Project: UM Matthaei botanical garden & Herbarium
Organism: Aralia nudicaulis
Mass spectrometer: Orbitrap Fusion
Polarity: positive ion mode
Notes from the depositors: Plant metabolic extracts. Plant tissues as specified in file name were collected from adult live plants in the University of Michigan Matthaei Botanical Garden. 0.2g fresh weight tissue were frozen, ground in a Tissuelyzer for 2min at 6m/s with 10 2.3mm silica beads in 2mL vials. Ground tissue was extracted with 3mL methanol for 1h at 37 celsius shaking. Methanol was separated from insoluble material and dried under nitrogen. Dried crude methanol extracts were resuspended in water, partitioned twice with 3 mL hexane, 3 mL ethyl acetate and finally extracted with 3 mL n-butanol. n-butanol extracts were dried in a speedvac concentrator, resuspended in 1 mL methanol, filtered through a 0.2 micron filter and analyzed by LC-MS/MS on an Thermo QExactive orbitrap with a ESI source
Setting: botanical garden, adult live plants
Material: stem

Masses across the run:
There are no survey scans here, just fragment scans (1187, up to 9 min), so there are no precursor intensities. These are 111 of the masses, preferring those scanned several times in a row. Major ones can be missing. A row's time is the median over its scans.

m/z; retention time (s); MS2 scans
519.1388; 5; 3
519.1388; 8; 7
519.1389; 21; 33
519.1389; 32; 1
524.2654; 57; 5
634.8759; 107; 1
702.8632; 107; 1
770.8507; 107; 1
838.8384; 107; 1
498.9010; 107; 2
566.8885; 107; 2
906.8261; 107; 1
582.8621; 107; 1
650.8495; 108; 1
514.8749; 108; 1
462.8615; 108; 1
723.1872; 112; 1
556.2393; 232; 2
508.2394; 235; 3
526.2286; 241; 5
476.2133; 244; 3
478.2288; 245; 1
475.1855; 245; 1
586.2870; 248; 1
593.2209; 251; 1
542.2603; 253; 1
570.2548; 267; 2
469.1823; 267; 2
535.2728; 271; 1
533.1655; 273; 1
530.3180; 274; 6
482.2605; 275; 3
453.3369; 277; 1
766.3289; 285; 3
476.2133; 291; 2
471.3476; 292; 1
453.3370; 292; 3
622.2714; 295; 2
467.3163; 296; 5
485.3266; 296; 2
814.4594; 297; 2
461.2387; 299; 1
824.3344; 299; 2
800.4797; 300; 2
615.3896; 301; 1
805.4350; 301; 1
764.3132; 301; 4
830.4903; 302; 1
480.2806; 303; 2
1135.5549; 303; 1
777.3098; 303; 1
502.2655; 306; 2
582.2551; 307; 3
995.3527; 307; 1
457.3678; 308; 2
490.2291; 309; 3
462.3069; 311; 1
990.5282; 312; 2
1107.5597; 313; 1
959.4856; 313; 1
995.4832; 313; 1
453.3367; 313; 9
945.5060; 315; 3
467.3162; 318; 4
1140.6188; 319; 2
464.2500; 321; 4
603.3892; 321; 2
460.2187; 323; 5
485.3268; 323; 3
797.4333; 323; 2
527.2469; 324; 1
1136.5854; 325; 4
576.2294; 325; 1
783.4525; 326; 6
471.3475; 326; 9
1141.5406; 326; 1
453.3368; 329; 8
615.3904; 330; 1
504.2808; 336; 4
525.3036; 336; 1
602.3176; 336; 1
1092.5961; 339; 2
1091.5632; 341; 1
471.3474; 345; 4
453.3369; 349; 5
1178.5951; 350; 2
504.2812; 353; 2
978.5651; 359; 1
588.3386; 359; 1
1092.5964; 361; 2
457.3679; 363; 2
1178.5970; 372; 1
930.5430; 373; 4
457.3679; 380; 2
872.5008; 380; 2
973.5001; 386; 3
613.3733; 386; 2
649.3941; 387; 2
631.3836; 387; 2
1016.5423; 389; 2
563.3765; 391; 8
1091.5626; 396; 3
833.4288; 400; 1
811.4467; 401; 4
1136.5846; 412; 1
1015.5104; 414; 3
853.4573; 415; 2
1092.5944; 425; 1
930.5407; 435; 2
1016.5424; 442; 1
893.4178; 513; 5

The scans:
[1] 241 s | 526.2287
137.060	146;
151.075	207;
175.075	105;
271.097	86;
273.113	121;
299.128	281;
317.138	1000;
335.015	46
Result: Tentatively 4,7'-Epoxy-3'-methoxy-4',5,9,9'-lignanetetrol 9'-glucoside, COc1cc(C2Oc3c(O)cc(CCCO)cc3C2COC2OC(CO)C(O)C(O)C2O)ccc1O or a related isomer (C25H32O11, [M+NH4]+). Class: 2-arylbenzofuran flavonoids.
Annotated peaks: 137.060: C8H9O2+; 151.075: C9H11O2+; 175.075: C11H11O2+; 271.097: C16H15O4+; 273.113: C16H17O4+; 299.128: C18H19O4+; 317.138: C18H21O5+
Chance of each structure for C25H32O11 [M+NH4]+: 4,7'-Epoxy-3'-methoxy-4',5,9,9'-lignanetetrol 9'-glucoside, COc1cc(C2Oc3c(O)cc(CCCO)cc3C2COC2OC(CO)C(O)C(O)C2O)ccc1O: 0.28; Massonianoside D, COc1cc(C2Oc3c(O)cc(CCCO)cc3C2CO)ccc1OC1OC(CO)C(O)C(O)C1O: 0.04; not listed: 0.68

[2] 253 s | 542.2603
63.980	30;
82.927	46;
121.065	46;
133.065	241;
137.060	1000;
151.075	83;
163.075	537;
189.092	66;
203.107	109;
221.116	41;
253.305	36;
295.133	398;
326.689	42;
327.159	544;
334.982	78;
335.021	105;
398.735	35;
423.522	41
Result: Tentatively Secoisolariciresinol monoglucoside, COc1cc(CC(CO)C(COC2OC(CO)C(O)C(O)C2O)Cc2ccc(O)c(OC)c2)ccc1O or a related isomer (C26H36O11, [M+NH4]+). Class: Lignan glycosides.
Annotated peaks: 121.065: C8H9O+; 133.065: C9H9O+; 137.060: C8H9O2+; 151.075: C9H11O2+; 163.075: C10H11O2+; 189.092: C12H13O2+; 203.107: C13H15O2+; 221.116: C13H17O3+; 295.133: C19H19O3+

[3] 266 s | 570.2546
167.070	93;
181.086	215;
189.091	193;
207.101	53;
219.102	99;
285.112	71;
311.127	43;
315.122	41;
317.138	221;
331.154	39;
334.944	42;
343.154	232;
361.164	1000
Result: Tentatively COc1cc(C2Oc3c(OC)cc(CCCO)cc3C2COC2OC(CO)C(O)C(O)C2O)cc(OC)c1O or a related isomer (C27H36O12, [M+NH4]+).
Annotated peaks: 167.070: C9H11O3+; 181.086: C10H13O3+; 189.091: C12H13O2+; 207.101: C12H15O3+; 219.102: C13H15O3+; 285.112: C17H17O4+; 311.127: C19H19O4+; 315.122: C18H19O5+; 317.138: C18H21O5+; 343.154: C20H23O5+; 361.164: C20H25O6+

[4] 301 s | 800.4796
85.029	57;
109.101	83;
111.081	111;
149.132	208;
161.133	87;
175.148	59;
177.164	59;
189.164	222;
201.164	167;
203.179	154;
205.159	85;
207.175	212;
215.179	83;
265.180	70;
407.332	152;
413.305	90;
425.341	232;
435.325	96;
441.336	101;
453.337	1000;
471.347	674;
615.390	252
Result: Tentatively Ilekudinoside D, CC1CCC2(C(=O)OC3OC(CO)C(O)C(O)C3O)CCC3(C)C(=CCC4C5(C)CCC(OC6OCC(O)C(O)C6O)C(C)(CO)C5CCC43C)C2C1(C)O or a related isomer (C41H66O14, [M+NH4]+).
Annotated peaks: 85.029: C4H5O2+; 109.101: C8H13+; 111.081: C7H11O+; 175.148: C13H19+; 177.164: C13H21+; 205.159: C14H21O+; 207.175: C14H23O+; 215.179: C16H23+; 265.180: C16H25O3+; 407.332: C29H43O+; 413.305: C27H41O3+; 425.341: C29H45O2+; 435.325: C30H43O2+; 441.336: C29H45O3+; 453.337: C30H45O3+; 471.347: C30H47O4+

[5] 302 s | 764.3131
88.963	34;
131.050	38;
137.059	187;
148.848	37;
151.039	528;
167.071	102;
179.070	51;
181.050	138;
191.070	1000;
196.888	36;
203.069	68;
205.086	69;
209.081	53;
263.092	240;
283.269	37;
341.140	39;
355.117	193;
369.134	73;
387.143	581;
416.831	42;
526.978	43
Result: Tentatively COc1cc(C2OC(c3cc(OC)c(OC(CO)C(O)c4ccc(OC5OC(CO)C(O)C(O)C5O)c(OC)c4)c(OC)c3)C3COCC23)ccc1O or a related isomer (C37H46O16, [M+NH4]+). Class: Lignan glycosides.
Annotated peaks: 137.059: C8H9O2+; 151.039: C8H7O3+; 167.071: C9H11O3+; 179.070: C10H11O3+; 181.050: C9H9O4+; 191.070: C11H11O3+; 203.069: C12H11O3+; 205.086: C12H13O3+; 209.081: C11H13O4+; 263.092: C14H15O5+; 355.117: C20H19O6+; 369.134: C21H21O6+; 387.143: C21H23O7+

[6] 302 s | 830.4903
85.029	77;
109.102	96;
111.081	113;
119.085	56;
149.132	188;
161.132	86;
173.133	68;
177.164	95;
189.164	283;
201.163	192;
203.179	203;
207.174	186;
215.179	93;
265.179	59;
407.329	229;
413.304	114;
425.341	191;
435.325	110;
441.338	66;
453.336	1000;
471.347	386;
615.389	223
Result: Tentatively CC1CCC2(C(=O)OC3OC(CO)C(O)C(O)C3O)CCC3(C)C(=CCC4C5(C)CCC(OC6OC(CO)C(O)C(O)C6O)C(C)(CO)C5CCC43C)C2C1(C)O or a related isomer (C42H68O15, [M+NH4]+).
Annotated peaks: 85.029: C4H5O2+; 109.102: C8H13+; 111.081: C7H11O+; 119.085: C9H11+; 173.133: C13H17+; 177.164: C13H21+; 207.174: C14H23O+; 215.179: C16H23+; 265.179: C16H25O3+; 407.329: C29H43O+; 413.304: C27H41O3+; 425.341: C29H45O2+; 435.325: C30H43O2+; 441.338: C29H45O3+; 453.336: C30H45O3+; 471.347: C30H47O4+

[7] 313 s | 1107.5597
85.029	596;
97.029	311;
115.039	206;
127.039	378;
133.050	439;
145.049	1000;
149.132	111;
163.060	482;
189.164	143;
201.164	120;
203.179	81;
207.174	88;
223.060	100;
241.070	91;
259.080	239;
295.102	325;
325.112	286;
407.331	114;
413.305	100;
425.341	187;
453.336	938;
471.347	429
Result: Tentatively CC1(C)CCC2(C(=O)OC3OC(COC4OCC(O)C(O)C4O)C(O)C(OC4OC(CO)C(O)C(O)C4O)C3OC3OC(CO)C(O)C(O)C3O)CCC3(C)C(=CCC4C5(C)CC(O)C(O)C(C)(CO)C5CCC43C)C2C1 or a related isomer (C53H86O24, [M+H]+). Class: Prenol lipids.
Annotated peaks: 85.029: C4H5O2+; 97.029: C5H5O2+; 115.039: C5H7O3+; 127.039: C6H7O3+; 133.050: C5H9O4+; 145.049: C6H9O4+; 163.060: C6H11O5+; 207.174: C14H23O+; 223.060: C11H11O5+; 241.070: C11H13O6+; 295.102: C11H19O9+; 325.112: C12H21O10+; 407.331: C29H43O+; 413.305: C27H41O3+; 425.341: C29H45O2+; 453.336: C30H45O3+; 471.347: C30H47O4+

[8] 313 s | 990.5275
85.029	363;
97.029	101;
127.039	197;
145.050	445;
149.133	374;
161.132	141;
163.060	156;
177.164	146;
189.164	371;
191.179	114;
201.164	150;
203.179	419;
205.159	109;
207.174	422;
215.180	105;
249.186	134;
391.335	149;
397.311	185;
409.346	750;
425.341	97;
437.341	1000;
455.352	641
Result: Tentatively CC1(C)CCC2(C(=O)OC3OC(CO)C(O)C(O)C3O)CCC3(C)C(=CCC4C5(C)CCC(OC6OC(C(=O)O)C(O)C(O)C6OC6OC(CO)C(O)C(O)C6O)C(C)(CO)C5CCC43C)C2C1 or a related isomer (C48H76O20, [M+NH4]+). Class: Prenol lipids.
Annotated peaks: 85.029: C4H5O2+; 97.029: C5H5O2+; 127.039: C6H7O3+; 145.050: C6H9O4+; 163.060: C6H11O5+; 177.164: C13H21+; 191.179: C14H23+; 205.159: C14H21O+; 207.174: C14H23O+; 215.180: C16H23+; 249.186: C16H25O2+; 391.335: C29H43+; 397.311: C27H41O2+; 409.346: C29H45O+; 425.341: C29H45O2+; 437.341: C30H45O2+; 455.352: C30H47O3+
Chance of each structure for C48H76O20 [M+NH4]+: CC1(C)CCC2(C(=O)OC3OC(CO)C(O)C(O)C3O)CCC3(C)C(=CCC4C5(C)CCC(OC6OC(C(=O)O)C(O)C(O)C6OC6OC(CO)C(O)C(O)C6O)C(C)(CO)C5CCC43C)C2C1: 0.10; CC1(C)CCC2(C(=O)OC3OC(CO)C(O)C(O)C3O)CCC3(C)C(=CCC4C5(C)CCC(OC6OC(C(=O)O)C(O)C(OC7OC(CO)C(O)C(O)C7O)C6O)C(C)(CO)C5CCC43C)C2C1: 0.03; not listed: 0.87

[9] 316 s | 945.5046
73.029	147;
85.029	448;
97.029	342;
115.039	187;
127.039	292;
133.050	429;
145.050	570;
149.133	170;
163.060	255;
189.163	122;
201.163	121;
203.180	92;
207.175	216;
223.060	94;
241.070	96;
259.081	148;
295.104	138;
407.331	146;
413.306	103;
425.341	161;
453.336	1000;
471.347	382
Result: Tentatively CC1(C)CCC2(C(=O)OC3OC(COC4OCC(O)C(O)C4O)C(O)C(O)C3OC3OC(CO)C(O)C(O)C3O)CCC3(C)C(=CCC4C5(C)CC(O)C(O)C(C)(CO)C5CCC43C)C2C1 or a related isomer (C47H76O19, [M+H]+). Class: Prenol lipids.
Annotated peaks: 73.029: C3H5O2+; 85.029: C4H5O2+; 97.029: C5H5O2+; 115.039: C5H7O3+; 127.039: C6H7O3+; 133.050: C5H9O4+; 145.050: C6H9O4+; 163.060: C6H11O5+; 207.175: C14H23O+; 223.060: C11H11O5+; 241.070: C11H13O6+; 259.081: C11H15O7+; 295.104: C11H19O9+; 407.331: C29H43O+; 413.306: C27H41O3+; 425.341: C29H45O2+; 453.336: C30H45O3+; 471.347: C30H47O4+

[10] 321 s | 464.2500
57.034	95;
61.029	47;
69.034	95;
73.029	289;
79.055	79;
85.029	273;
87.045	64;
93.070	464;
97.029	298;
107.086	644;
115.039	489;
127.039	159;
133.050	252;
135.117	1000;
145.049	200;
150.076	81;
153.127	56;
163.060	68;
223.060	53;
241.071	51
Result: Level 2: C21H34O10 | [M+NH4]+ | CC1(C)C2CC=C(COC3OC(COC4OCC(O)(CO)C4O)C(O)C(O)C3O)C1C2 Ambiguous: [(1S,5R)-6,6-Dimethylbicyclo[3.1.1]hept-2-en-2-yl]methyl 6-O-alpha-L-arabinopyranosyl-beta-D-glucopyranoside (CC1(C)C2CC=C(COC3OC(COC4OCC(O)C(O)C4O)C(O)C(O)C3O)C1C2) fits too. Belongs to Lipids and lipid-like molecules > Prenol lipids.
Annotated peaks: 57.034: C3H5O+; 61.029: C2H5O2+; 69.034: C4H5O+; 73.029: C3H5O2+; 79.055: C6H7+; 85.029: C4H5O2+; 87.045: C4H7O2+; 93.070: C7H9+; 97.029: C5H5O2+; 107.086: C8H11+; 115.039: C5H7O3+; 127.039: C6H7O3+; 133.050: C5H9O4+; 135.117: C10H15+; 145.049: C6H9O4+; 150.076: C5H12NO4+; 163.060: C6H11O5+

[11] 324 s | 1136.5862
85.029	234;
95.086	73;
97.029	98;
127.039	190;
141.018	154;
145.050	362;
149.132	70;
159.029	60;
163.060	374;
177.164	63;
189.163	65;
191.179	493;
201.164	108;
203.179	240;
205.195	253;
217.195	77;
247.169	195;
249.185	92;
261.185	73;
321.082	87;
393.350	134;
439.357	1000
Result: C54H90NO24+; most likely C54H86O24 as [M+NH4]+. No structure assigned. Class: Prenol lipids.
Annotated peaks: 85.029: C4H5O2+; 95.086: C7H11+; 97.029: C5H5O2+; 127.039: C6H7O3+; 141.018: C6H5O4+; 145.050: C6H9O4+; 159.029: C6H7O5+; 163.060: C6H11O5+; 177.164: C13H21+; 191.179: C14H23+; 205.195: C15H25+; 217.195: C16H25+; 247.169: C16H23O2+; 249.185: C16H25O2+; 261.185: C17H25O2+; 321.082: C12H17O10+; 393.350: C29H45+; 439.357: C30H47O2+
Chance of each structure for C54H86O24 [M+NH4]+: Calendulaglycoside A, CC1(C)CCC2(C(=O)OC3OC(CO)C(O)C(O)C3O)CCC3(C)C(=CCC4C5(C)CCC(OC6OC(C(=O)O)C(O)C(OC7OC(CO)C(O)C(O)C7O)C6OC6OC(CO)C(O)C(O)C6O)C(C)(C)C5CCC43C)C2C1: 0.09; CC1(C)CCC2(C(=O)OC3OC(COC4OC(CO)C(O)C(O)C4O)C(O)C(O)C3O)CCC3(C)C(=CCC4C5(C)CCC(OC6OC(C(=O)O)C(O)C(OC7OC(CO)C(O)C(O)C7O)C6O)C(C)(C)C5CCC43C)C2C1: 0.05; not listed: 0.86

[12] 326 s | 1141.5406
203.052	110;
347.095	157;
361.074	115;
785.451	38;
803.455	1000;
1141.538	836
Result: Appears at about the same time as scan 11, and together they fit one molecule, C54H86O24, as [M+NH4]+ there and [M+Na]+ here. Tentatively CC1(C)CCC2(C(=O)OC3OC(CO)C(O)C(O)C3O)CCC3(C)C(=CCC4C5(C)CCC(OC6OC(C(=O)O)C(O)C(O)C6OC6OC(CO)C(OC7OC(CO)C(O)C(O)C7O)C(O)C6O)C(C)(C)C5CCC43C)C2C1 or a related isomer (C54H86O24, [M+Na]+). Class: Prenol lipids.
Annotated peaks: 203.052: C6H12NaO6+; 347.095: C12H20NaO10+; 361.074: C12H18NaO11+; 1141.538: C54H86NaO24+ (precursor)

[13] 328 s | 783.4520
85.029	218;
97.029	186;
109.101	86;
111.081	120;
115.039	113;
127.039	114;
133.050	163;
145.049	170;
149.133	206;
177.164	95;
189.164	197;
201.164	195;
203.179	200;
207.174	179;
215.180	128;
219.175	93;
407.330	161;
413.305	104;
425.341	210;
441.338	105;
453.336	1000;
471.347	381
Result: [M+H]+ of C41H66O14; probably 3-Ara-28-Glc-Bayogenin, CC1(C)CCC2(C(=O)OC3OC(CO)C(O)C(O)C3O)CCC3(C)C(=CCC4C5(C)CC(O)C(OC6OCC(O)C(O)C6O)C(C)(CO)C5CCC43C)C2C1 or a near isomer. Class: Prenol lipids.
Annotated peaks: 85.029: C4H5O2+; 97.029: C5H5O2+; 109.101: C8H13+; 111.081: C7H11O+; 115.039: C5H7O3+; 127.039: C6H7O3+; 133.050: C5H9O4+; 145.049: C6H9O4+; 177.164: C13H21+; 207.174: C14H23O+; 215.180: C16H23+; 219.175: C15H23O+; 407.330: C29H43O+; 413.305: C27H41O3+; 425.341: C29H45O2+; 441.338: C29H45O3+; 453.336: C30H45O3+; 471.347: C30H47O4+

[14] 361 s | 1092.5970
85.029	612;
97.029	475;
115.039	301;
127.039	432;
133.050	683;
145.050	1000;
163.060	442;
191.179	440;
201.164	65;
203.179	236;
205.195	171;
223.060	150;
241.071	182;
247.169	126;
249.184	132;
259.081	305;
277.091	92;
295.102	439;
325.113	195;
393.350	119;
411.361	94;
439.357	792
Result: Tentatively CC1(C)CCC2(C(=O)OC3OC(CO)C(O)C(O)C3O)CCC3(C)C(=CCC4C5(C)CCC(OC6OC(CO)C(O)C(OC7OC(CO)C(O)C(O)C7OC7OCC(O)C(O)C7O)C6O)C(C)(C)C5CCC43C)C2C1 or a related isomer (C53H86O22, [M+NH4]+). Class: Prenol lipids.
Annotated peaks: 85.029: C4H5O2+; 97.029: C5H5O2+; 115.039: C5H7O3+; 127.039: C6H7O3+; 133.050: C5H9O4+; 145.050: C6H9O4+; 163.060: C6H11O5+; 191.179: C14H23+; 205.195: C15H25+; 223.060: C11H11O5+; 241.071: C11H13O6+; 247.169: C16H23O2+; 249.184: C16H25O2+; 259.081: C11H15O7+; 277.091: C11H17O8+; 295.102: C11H19O9+; 325.113: C12H21O10+; 393.350: C29H45+; 411.361: C29H47O+; 439.357: C30H47O2+

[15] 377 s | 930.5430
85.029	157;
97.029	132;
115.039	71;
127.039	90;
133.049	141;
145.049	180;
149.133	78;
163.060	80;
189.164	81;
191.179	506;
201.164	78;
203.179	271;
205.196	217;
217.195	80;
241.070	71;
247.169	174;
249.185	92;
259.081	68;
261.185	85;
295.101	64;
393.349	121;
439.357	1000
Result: Tentatively CC1(C)CCC2(C(=O)O)CCC3(C)C(=CCC4C5(C)CCC(OC6OC(COC7OCC(O)C(O)C7O)C(O)C(O)C6OC6OC(CO)C(O)C(O)C6O)C(C)(C)C5CCC43C)C2C1 or a related isomer (C47H76O17, [M+NH4]+). Class: Prenol lipids.
Annotated peaks: 85.029: C4H5O2+; 97.029: C5H5O2+; 115.039: C5H7O3+; 127.039: C6H7O3+; 133.049: C5H9O4+; 145.049: C6H9O4+; 163.060: C6H11O5+; 191.179: C14H23+; 205.196: C15H25+; 217.195: C16H25+; 241.070: C11H13O6+; 247.169: C16H23O2+; 249.185: C16H25O2+; 259.081: C11H15O7+; 261.185: C17H25O2+; 295.101: C11H19O9+; 439.357: C30H47O2+

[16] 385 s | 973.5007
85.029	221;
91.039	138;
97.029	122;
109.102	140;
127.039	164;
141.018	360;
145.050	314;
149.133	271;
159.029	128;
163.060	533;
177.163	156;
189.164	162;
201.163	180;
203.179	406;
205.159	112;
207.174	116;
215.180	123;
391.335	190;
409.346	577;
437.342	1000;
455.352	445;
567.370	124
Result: Tentatively CC1(C)CCC2(C(=O)OC3OC(CO)C(O)C(O)C3O)CCC3(C)C(=CCC4C5(C)CCC(OC6OC(CO)C(O)C(OC7OC(C(=O)O)C(O)C(O)C7O)C6O)C(C)(CO)C5CCC43C)C2C1 or a related isomer (C48H76O20, [M+H]+).
Annotated peaks: 85.029: C4H5O2+; 91.039: C3H7O3+; 97.029: C5H5O2+; 109.102: C8H13+; 127.039: C6H7O3+; 141.018: C6H5O4+; 145.050: C6H9O4+; 159.029: C6H7O5+; 163.060: C6H11O5+; 205.159: C14H21O+; 207.174: C14H23O+; 215.180: C16H23+; 391.335: C29H43+; 409.346: C29H45O+; 437.342: C30H45O2+; 455.352: C30H47O3+; 567.370: C35H51O6+

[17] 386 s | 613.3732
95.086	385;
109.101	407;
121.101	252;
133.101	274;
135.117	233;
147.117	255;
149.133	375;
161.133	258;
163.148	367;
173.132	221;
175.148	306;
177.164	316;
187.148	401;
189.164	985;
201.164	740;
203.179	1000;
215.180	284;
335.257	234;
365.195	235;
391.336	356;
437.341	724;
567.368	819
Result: Tentatively CC1(C)CCC2(C(=O)O)CCC3(C)C(=CCC4C5(C)CCC(OC6OC(C(=O)O)C(O)C(O)C6O)C(C)(CO)C5CCC43C)C2C1 or a related isomer (C36H56O10, [M+H-2H2O]+). Class: Prenol lipids.
Annotated peaks: 95.086: C7H11+; 109.101: C8H13+; 121.101: C9H13+; 133.101: C10H13+; 135.117: C10H15+; 147.117: C11H15+; 163.148: C12H19+; 173.132: C13H17+; 175.148: C13H19+; 177.164: C13H21+; 187.148: C14H19+; 215.180: C16H23+; 335.257: C21H35O3+; 365.195: C20H29O6+; 391.336: C29H43+; 437.341: C30H45O2+; 567.368: C35H51O6+

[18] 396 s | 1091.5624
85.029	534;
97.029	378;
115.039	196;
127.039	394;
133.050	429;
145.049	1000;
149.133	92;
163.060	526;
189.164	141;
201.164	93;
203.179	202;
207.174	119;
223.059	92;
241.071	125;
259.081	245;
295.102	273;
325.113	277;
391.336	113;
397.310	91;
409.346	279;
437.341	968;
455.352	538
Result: Tentatively CC1(C)CCC2(C(=O)OC3OC(COC4OC(CO)C(O)C(O)C4O)C(O)C(O)C3O)CCC3(C)C(=CCC4C5(C)CCC(OC6OC(CO)C(O)C(OC7OCC(O)C(O)C7O)C6O)C(C)(CO)C5CCC43C)C2C1 or a related isomer (C53H86O23, [M+H]+). Class: Prenol lipids.
Annotated peaks: 85.029: C4H5O2+; 97.029: C5H5O2+; 115.039: C5H7O3+; 127.039: C6H7O3+; 133.050: C5H9O4+; 145.049: C6H9O4+; 163.060: C6H11O5+; 207.174: C14H23O+; 223.059: C11H11O5+; 241.071: C11H13O6+; 259.081: C11H15O7+; 295.102: C11H19O9+; 325.113: C12H21O10+; 391.336: C29H43+; 397.310: C27H41O2+; 409.346: C29H45O+; 437.341: C30H45O2+; 455.352: C30H47O3+

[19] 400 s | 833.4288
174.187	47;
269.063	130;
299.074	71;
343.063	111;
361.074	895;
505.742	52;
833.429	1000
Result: Tentatively CC1(C)CCC2(C(=O)O)CCC3(C)C(=CCC4C5(C)CCC(OC6OC(C(=O)O)C(O)C(O)C6OC6OC(CO)C(O)C(O)C6O)C(C)(CO)C5CCC43C)C2C1 or a related isomer (C42H66O15, [M+Na]+).
Annotated peaks: 269.063: C10H14NaO7+; 299.074: C11H16NaO8+; 343.063: C12H16NaO10+; 361.074: C12H18NaO11+; 833.429: C42H66NaO15+ (precursor)
Chance of each structure for C42H66O15 [M+Na]+: CC1(C)CCC2(C(=O)O)CCC3(C)C(=CCC4C5(C)CCC(OC6OC(C(=O)O)C(O)C(O)C6OC6OC(CO)C(O)C(O)C6O)C(C)(CO)C5CCC43C)C2C1: 0.14; Azukisaponin III, CC1(C(=O)O)CCC2(C)CCC3(C)C(=CCC4C5(C)CCC(OC6OC(C(=O)O)C(O)C(O)C6OC6OC(CO)C(O)C(O)C6O)C(C)(CO)C5CCC43C)C2C1: 0.12; CC1(C)CCC2(C(=O)O)C(O)CC3(C)C(=CCC4C5(C)CCC(OC6OC(C(=O)O)C(O)(C7OC(CO)C(O)C(O)C7O)C(O)C6O)C(C)(C)C5CCC43C)C2C1: 0.04; not listed: 0.70

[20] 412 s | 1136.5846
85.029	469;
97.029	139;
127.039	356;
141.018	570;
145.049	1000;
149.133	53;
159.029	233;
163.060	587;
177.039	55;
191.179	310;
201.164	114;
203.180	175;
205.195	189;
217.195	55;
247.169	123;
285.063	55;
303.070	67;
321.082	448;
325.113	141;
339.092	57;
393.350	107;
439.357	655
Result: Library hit: C1(OC2OC(CO)C(O)C(O)C2O)C(O)C(OC2CCC3(C)C(CCC4(C)C3CC=C3C5CC(C)(C)CCC5(C(=O)OC5OC(CO)C(O)C(O)C5O)CCC34C)C2(C)C)OC(C(=O)O)C1OC1OC(CO)C(O)C(O)C1O; C54H86O24; [M+NH4]+. Regioisomers cannot be ruled out by MS2. Class: Lipids and lipid-like molecules / Prenol lipids.
Annotated peaks: 85.029: C4H5O2+; 97.029: C5H5O2+; 127.039: C6H7O3+; 141.018: C6H5O4+; 145.049: C6H9O4+; 159.029: C6H7O5+; 163.060: C6H11O5+; 191.179: C14H23+; 205.195: C15H25+; 247.169: C16H23O2+; 321.082: C12H17O10+; 325.113: C12H21O10+; 339.092: C12H19O11+; 439.357: C30H47O2+

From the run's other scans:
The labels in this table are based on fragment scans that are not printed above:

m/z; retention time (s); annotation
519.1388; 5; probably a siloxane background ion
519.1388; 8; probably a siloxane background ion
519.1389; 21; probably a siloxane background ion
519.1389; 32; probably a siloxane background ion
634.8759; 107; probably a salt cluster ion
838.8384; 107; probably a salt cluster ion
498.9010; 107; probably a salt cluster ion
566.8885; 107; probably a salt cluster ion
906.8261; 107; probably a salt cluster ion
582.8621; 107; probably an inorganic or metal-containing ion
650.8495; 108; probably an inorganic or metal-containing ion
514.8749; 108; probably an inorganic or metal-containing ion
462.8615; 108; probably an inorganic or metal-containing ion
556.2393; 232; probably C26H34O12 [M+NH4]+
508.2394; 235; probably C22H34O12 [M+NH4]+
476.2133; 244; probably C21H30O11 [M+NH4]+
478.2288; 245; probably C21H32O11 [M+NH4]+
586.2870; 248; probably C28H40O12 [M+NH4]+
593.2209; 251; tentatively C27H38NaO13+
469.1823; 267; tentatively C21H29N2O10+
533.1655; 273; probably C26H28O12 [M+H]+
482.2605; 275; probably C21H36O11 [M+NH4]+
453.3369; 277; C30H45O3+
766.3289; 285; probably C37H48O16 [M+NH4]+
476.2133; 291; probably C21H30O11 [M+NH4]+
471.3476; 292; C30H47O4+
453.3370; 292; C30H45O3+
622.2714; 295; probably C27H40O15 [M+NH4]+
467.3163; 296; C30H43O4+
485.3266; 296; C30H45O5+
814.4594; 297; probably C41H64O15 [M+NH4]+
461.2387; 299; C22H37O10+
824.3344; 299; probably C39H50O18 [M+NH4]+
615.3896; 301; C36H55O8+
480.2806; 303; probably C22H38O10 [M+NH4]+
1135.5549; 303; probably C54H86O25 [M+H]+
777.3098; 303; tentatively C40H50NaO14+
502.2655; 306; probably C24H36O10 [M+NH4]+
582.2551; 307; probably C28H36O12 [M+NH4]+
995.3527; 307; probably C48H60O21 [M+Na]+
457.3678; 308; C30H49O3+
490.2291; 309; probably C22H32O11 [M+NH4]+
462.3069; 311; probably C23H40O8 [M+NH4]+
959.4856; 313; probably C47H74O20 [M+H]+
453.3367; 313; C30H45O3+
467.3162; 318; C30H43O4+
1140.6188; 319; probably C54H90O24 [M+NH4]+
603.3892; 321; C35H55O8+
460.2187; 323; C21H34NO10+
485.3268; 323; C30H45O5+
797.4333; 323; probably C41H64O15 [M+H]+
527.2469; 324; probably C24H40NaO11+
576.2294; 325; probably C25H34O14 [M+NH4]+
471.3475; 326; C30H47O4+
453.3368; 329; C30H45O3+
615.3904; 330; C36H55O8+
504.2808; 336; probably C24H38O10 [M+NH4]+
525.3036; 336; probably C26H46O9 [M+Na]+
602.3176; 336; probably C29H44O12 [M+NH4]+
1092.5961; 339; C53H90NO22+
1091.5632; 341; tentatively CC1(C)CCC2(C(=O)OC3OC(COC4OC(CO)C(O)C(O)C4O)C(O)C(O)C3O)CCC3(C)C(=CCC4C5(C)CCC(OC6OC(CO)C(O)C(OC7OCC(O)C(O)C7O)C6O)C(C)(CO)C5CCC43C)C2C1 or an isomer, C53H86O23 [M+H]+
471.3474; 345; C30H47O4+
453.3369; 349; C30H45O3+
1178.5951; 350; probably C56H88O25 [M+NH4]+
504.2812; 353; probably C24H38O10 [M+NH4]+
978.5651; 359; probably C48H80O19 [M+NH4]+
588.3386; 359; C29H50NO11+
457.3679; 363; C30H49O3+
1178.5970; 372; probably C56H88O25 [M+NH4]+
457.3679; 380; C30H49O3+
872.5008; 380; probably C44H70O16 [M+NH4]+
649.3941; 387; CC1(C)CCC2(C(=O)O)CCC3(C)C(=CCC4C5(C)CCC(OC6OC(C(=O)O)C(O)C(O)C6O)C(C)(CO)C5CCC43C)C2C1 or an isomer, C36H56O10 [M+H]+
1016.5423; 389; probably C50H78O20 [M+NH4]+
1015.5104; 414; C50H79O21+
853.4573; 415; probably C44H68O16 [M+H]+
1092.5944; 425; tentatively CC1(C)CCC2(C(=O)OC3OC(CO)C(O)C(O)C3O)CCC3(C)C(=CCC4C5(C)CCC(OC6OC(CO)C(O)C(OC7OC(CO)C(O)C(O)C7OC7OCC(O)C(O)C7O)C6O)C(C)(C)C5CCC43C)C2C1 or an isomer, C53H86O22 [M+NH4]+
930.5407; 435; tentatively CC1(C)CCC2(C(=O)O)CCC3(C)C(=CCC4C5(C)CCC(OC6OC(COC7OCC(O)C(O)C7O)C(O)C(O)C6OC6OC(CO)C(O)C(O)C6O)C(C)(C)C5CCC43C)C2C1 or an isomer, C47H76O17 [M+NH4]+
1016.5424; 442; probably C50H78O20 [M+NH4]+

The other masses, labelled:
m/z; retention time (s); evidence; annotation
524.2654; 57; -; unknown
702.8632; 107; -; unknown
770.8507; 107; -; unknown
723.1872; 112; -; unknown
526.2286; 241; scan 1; tentatively 4,7'-Epoxy-3'-methoxy-4',5,9,9'-lignanetetrol 9'-glucoside or an isomer, C25H32O11 [M+NH4]+
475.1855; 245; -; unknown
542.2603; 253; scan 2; tentatively Secoisolariciresinol monoglucoside or an isomer, C26H36O11 [M+NH4]+
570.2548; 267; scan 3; tentatively COc1cc(C2Oc3c(OC)cc(CCCO)cc3C2COC2OC(CO)C(O)C(O)C2O)cc(OC)c1O or an isomer, C27H36O12 [M+NH4]+
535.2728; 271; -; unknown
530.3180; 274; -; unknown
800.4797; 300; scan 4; tentatively Ilekudinoside D or an isomer, C41H66O14 [M+NH4]+
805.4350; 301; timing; probably [M+Na]+ of the molecule that gives 800.4797 (tentatively Ilekudinoside D or an isomer)
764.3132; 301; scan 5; tentatively COc1cc(C2OC(c3cc(OC)c(OC(CO)C(O)c4ccc(OC5OC(CO)C(O)C(O)C5O)c(OC)c4)c(OC)c3)C3COCC23)ccc1O or an isomer, C37H46O16 [M+NH4]+
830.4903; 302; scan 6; tentatively CC1CCC2(C(=O)OC3OC(CO)C(O)C(O)C3O)CCC3(C)C(=CCC4C5(C)CCC(OC6OC(CO)C(O)C(O)C6O)C(C)(CO)C5CCC43C)C2C1(C)O or an isomer, C42H68O15 [M+NH4]+
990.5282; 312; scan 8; tentatively CC1(C)CCC2(C(=O)OC3OC(CO)C(O)C(O)C3O)CCC3(C)C(=CCC4C5(C)CCC(OC6OC(C(=O)O)C(O)C(O)C6OC6OC(CO)C(O)C(O)C6O)C(C)(CO)C5CCC43C)C2C1 or an isomer, C48H76O20 [M+NH4]+
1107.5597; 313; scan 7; tentatively CC1(C)CCC2(C(=O)OC3OC(COC4OCC(O)C(O)C4O)C(O)C(OC4OC(CO)C(O)C(O)C4O)C3OC3OC(CO)C(O)C(O)C3O)CCC3(C)C(=CCC4C5(C)CC(O)C(O)C(C)(CO)C5CCC43C)C2C1 or an isomer, C53H86O24 [M+H]+
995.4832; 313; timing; probably [M+Na]+ of the molecule that gives 990.5282 (C48H76O20)
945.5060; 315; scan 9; tentatively CC1(C)CCC2(C(=O)OC3OC(COC4OCC(O)C(O)C4O)C(O)C(O)C3OC3OC(CO)C(O)C(O)C3O)CCC3(C)C(=CCC4C5(C)CC(O)C(O)C(C)(CO)C5CCC43C)C2C1 or an isomer, C47H76O19 [M+H]+
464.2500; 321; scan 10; putatively CC1(C)C2CC=C(COC3OC(COC4OCC(O)(CO)C4O)C(O)C(O)C3O)C1C2 or an isomer, C21H34O10 [M+NH4]+
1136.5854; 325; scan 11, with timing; probably [M+NH4]+ of the molecule that gives 1141.5406 (C54H86O24)
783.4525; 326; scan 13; likely 3-Ara-28-Glc-Bayogenin or an isomer, C41H66O14 [M+H]+
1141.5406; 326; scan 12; tentatively CC1(C)CCC2(C(=O)OC3OC(CO)C(O)C(O)C3O)CCC3(C)C(=CCC4C5(C)CCC(OC6OC(C(=O)O)C(O)C(O)C6OC6OC(CO)C(OC7OC(CO)C(O)C(O)C7O)C(O)C6O)C(C)(C)C5CCC43C)C2C1 or an isomer, C54H86O24 [M+Na]+
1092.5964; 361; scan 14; tentatively CC1(C)CCC2(C(=O)OC3OC(CO)C(O)C(O)C3O)CCC3(C)C(=CCC4C5(C)CCC(OC6OC(CO)C(O)C(OC7OC(CO)C(O)C(O)C7OC7OCC(O)C(O)C7O)C6O)C(C)(C)C5CCC43C)C2C1 or an isomer, C53H86O22 [M+NH4]+
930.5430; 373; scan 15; tentatively CC1(C)CCC2(C(=O)O)CCC3(C)C(=CCC4C5(C)CCC(OC6OC(COC7OCC(O)C(O)C7O)C(O)C(O)C6OC6OC(CO)C(O)C(O)C6O)C(C)(C)C5CCC43C)C2C1 or an isomer, C47H76O17 [M+NH4]+
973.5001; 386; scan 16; tentatively CC1(C)CCC2(C(=O)OC3OC(CO)C(O)C(O)C3O)CCC3(C)C(=CCC4C5(C)CCC(OC6OC(CO)C(O)C(OC7OC(C(=O)O)C(O)C(O)C7O)C6O)C(C)(CO)C5CCC43C)C2C1 or an isomer, C48H76O20 [M+H]+
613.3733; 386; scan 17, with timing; probably [M+H-2H2O]+ of the molecule that gives 649.3941 (C36H56O10)
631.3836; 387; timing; probably [M+H-H2O]+ of the molecule that gives 649.3941 (C36H56O10)
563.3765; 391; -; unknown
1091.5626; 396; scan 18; tentatively CC1(C)CCC2(C(=O)OC3OC(COC4OC(CO)C(O)C(O)C4O)C(O)C(O)C3O)CCC3(C)C(=CCC4C5(C)CCC(OC6OC(CO)C(O)C(OC7OCC(O)C(O)C7O)C6O)C(C)(CO)C5CCC43C)C2C1 or an isomer, C53H86O23 [M+H]+
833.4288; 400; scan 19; tentatively CC1(C)CCC2(C(=O)O)CCC3(C)C(=CCC4C5(C)CCC(OC6OC(C(=O)O)C(O)C(O)C6OC6OC(CO)C(O)C(O)C6O)C(C)(CO)C5CCC43C)C2C1 or an isomer, C42H66O15 [M+Na]+
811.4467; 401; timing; probably [M+H]+ of the molecule that gives 833.4288 (C42H66O15)
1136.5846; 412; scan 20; putatively CC1(C)CCC2(C(=O)OC3OC(CO)C(O)C(O)C3O)CCC3(C)C(=CCC4C5(C)CCC(OC6OC(C(=O)O)C(OC7OC(CO)C(O)C(O)C7O)C(OC7OC(CO)C(O)C(O)C7O)C6O)C(C)(C)C5CCC43C)C2C1 or an isomer, C54H86O24 [M+NH4]+
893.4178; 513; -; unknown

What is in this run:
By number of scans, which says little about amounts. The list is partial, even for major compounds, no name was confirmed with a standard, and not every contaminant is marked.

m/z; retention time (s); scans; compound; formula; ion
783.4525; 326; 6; likely 3-Ara-28-Glc-Bayogenin or an isomer; C41H66O14; [M+H]+
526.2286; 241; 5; tentatively 4,7'-Epoxy-3'-methoxy-4',5,9,9'-lignanetetrol 9'-glucoside or an isomer; C25H32O11; [M+NH4]+
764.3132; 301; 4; tentatively COc1cc(C2OC(c3cc(OC)c(OC(CO)C(O)c4ccc(OC5OC(CO)C(O)C(O)C5O)c(OC)c4)c(OC)c3)C3COCC23)ccc1O or an isomer; C37H46O16; [M+NH4]+
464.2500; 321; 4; putatively CC1(C)C2CC=C(COC3OC(COC4OCC(O)(CO)C4O)C(O)C(O)C3O)C1C2 or an isomer; C21H34O10; [M+NH4]+
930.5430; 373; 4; tentatively CC1(C)CCC2(C(=O)O)CCC3(C)C(=CCC4C5(C)CCC(OC6OC(COC7OCC(O)C(O)C7O)C(O)C(O)C6OC6OC(CO)C(O)C(O)C6O)C(C)(C)C5CCC43C)C2C1 or an isomer; C47H76O17; [M+NH4]+
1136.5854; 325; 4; tentatively CC1(C)CCC2(C(=O)OC3OC(CO)C(O)C(O)C3O)CCC3(C)C(=CCC4C5(C)CCC(OC6OC(C(=O)O)C(O)C(O)C6OC6OC(CO)C(OC7OC(CO)C(O)C(O)C7O)C(O)C6O)C(C)(C)C5CCC43C)C2C1 or an isomer; C54H86O24; probably [M+NH4]+
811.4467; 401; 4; tentatively CC1(C)CCC2(C(=O)O)CCC3(C)C(=CCC4C5(C)CCC(OC6OC(C(=O)O)C(O)C(O)C6OC6OC(CO)C(O)C(O)C6O)C(C)(CO)C5CCC43C)C2C1 or an isomer; C42H66O15; probably [M+H]+
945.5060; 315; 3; tentatively CC1(C)CCC2(C(=O)OC3OC(COC4OCC(O)C(O)C4O)C(O)C(O)C3OC3OC(CO)C(O)C(O)C3O)CCC3(C)C(=CCC4C5(C)CC(O)C(O)C(C)(CO)C5CCC43C)C2C1 or an isomer; C47H76O19; [M+H]+
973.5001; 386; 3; tentatively CC1(C)CCC2(C(=O)OC3OC(CO)C(O)C(O)C3O)CCC3(C)C(=CCC4C5(C)CCC(OC6OC(CO)C(O)C(OC7OC(C(=O)O)C(O)C(O)C7O)C6O)C(C)(CO)C5CCC43C)C2C1 or an isomer; C48H76O20; [M+H]+
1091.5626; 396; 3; tentatively CC1(C)CCC2(C(=O)OC3OC(COC4OC(CO)C(O)C(O)C4O)C(O)C(O)C3O)CCC3(C)C(=CCC4C5(C)CCC(OC6OC(CO)C(O)C(OC7OCC(O)C(O)C7O)C6O)C(C)(CO)C5CCC43C)C2C1 or an isomer; C53H86O23; [M+H]+
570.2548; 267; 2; tentatively COc1cc(C2Oc3c(OC)cc(CCCO)cc3C2COC2OC(CO)C(O)C(O)C2O)cc(OC)c1O or an isomer; C27H36O12; [M+NH4]+
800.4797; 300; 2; tentatively Ilekudinoside D or an isomer; C41H66O14; [M+NH4]+
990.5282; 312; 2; tentatively CC1(C)CCC2(C(=O)OC3OC(CO)C(O)C(O)C3O)CCC3(C)C(=CCC4C5(C)CCC(OC6OC(C(=O)O)C(O)C(O)C6OC6OC(CO)C(O)C(O)C6O)C(C)(CO)C5CCC43C)C2C1 or an isomer; C48H76O20; [M+NH4]+
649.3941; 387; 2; CC1(C)CCC2(C(=O)O)CCC3(C)C(=CCC4C5(C)CCC(OC6OC(C(=O)O)C(O)C(O)C6O)C(C)(CO)C5CCC43C)C2C1 or an isomer; C36H56O10; [M+H]+
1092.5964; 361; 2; tentatively CC1(C)CCC2(C(=O)OC3OC(CO)C(O)C(O)C3O)CCC3(C)C(=CCC4C5(C)CCC(OC6OC(CO)C(O)C(OC7OC(CO)C(O)C(O)C7OC7OCC(O)C(O)C7O)C6O)C(C)(C)C5CCC43C)C2C1 or an isomer; C53H86O22; [M+NH4]+
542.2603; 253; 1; tentatively Secoisolariciresinol monoglucoside or an isomer; C26H36O11; [M+NH4]+
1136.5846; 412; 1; putatively CC1(C)CCC2(C(=O)OC3OC(CO)C(O)C(O)C3O)CCC3(C)C(=CCC4C5(C)CCC(OC6OC(C(=O)O)C(OC7OC(CO)C(O)C(O)C7O)C(OC7OC(CO)C(O)C(O)C7O)C6O)C(C)(C)C5CCC43C)C2C1 or an isomer; C54H86O24; [M+NH4]+
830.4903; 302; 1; tentatively CC1CCC2(C(=O)OC3OC(CO)C(O)C(O)C3O)CCC3(C)C(=CCC4C5(C)CCC(OC6OC(CO)C(O)C(O)C6O)C(C)(CO)C5CCC43C)C2C1(C)O or an isomer; C42H68O15; [M+NH4]+
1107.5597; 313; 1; tentatively CC1(C)CCC2(C(=O)OC3OC(COC4OCC(O)C(O)C4O)C(O)C(OC4OC(CO)C(O)C(O)C4O)C3OC3OC(CO)C(O)C(O)C3O)CCC3(C)C(=CCC4C5(C)CC(O)C(O)C(C)(CO)C5CCC43C)C2C1 or an isomer; C53H86O24; [M+H]+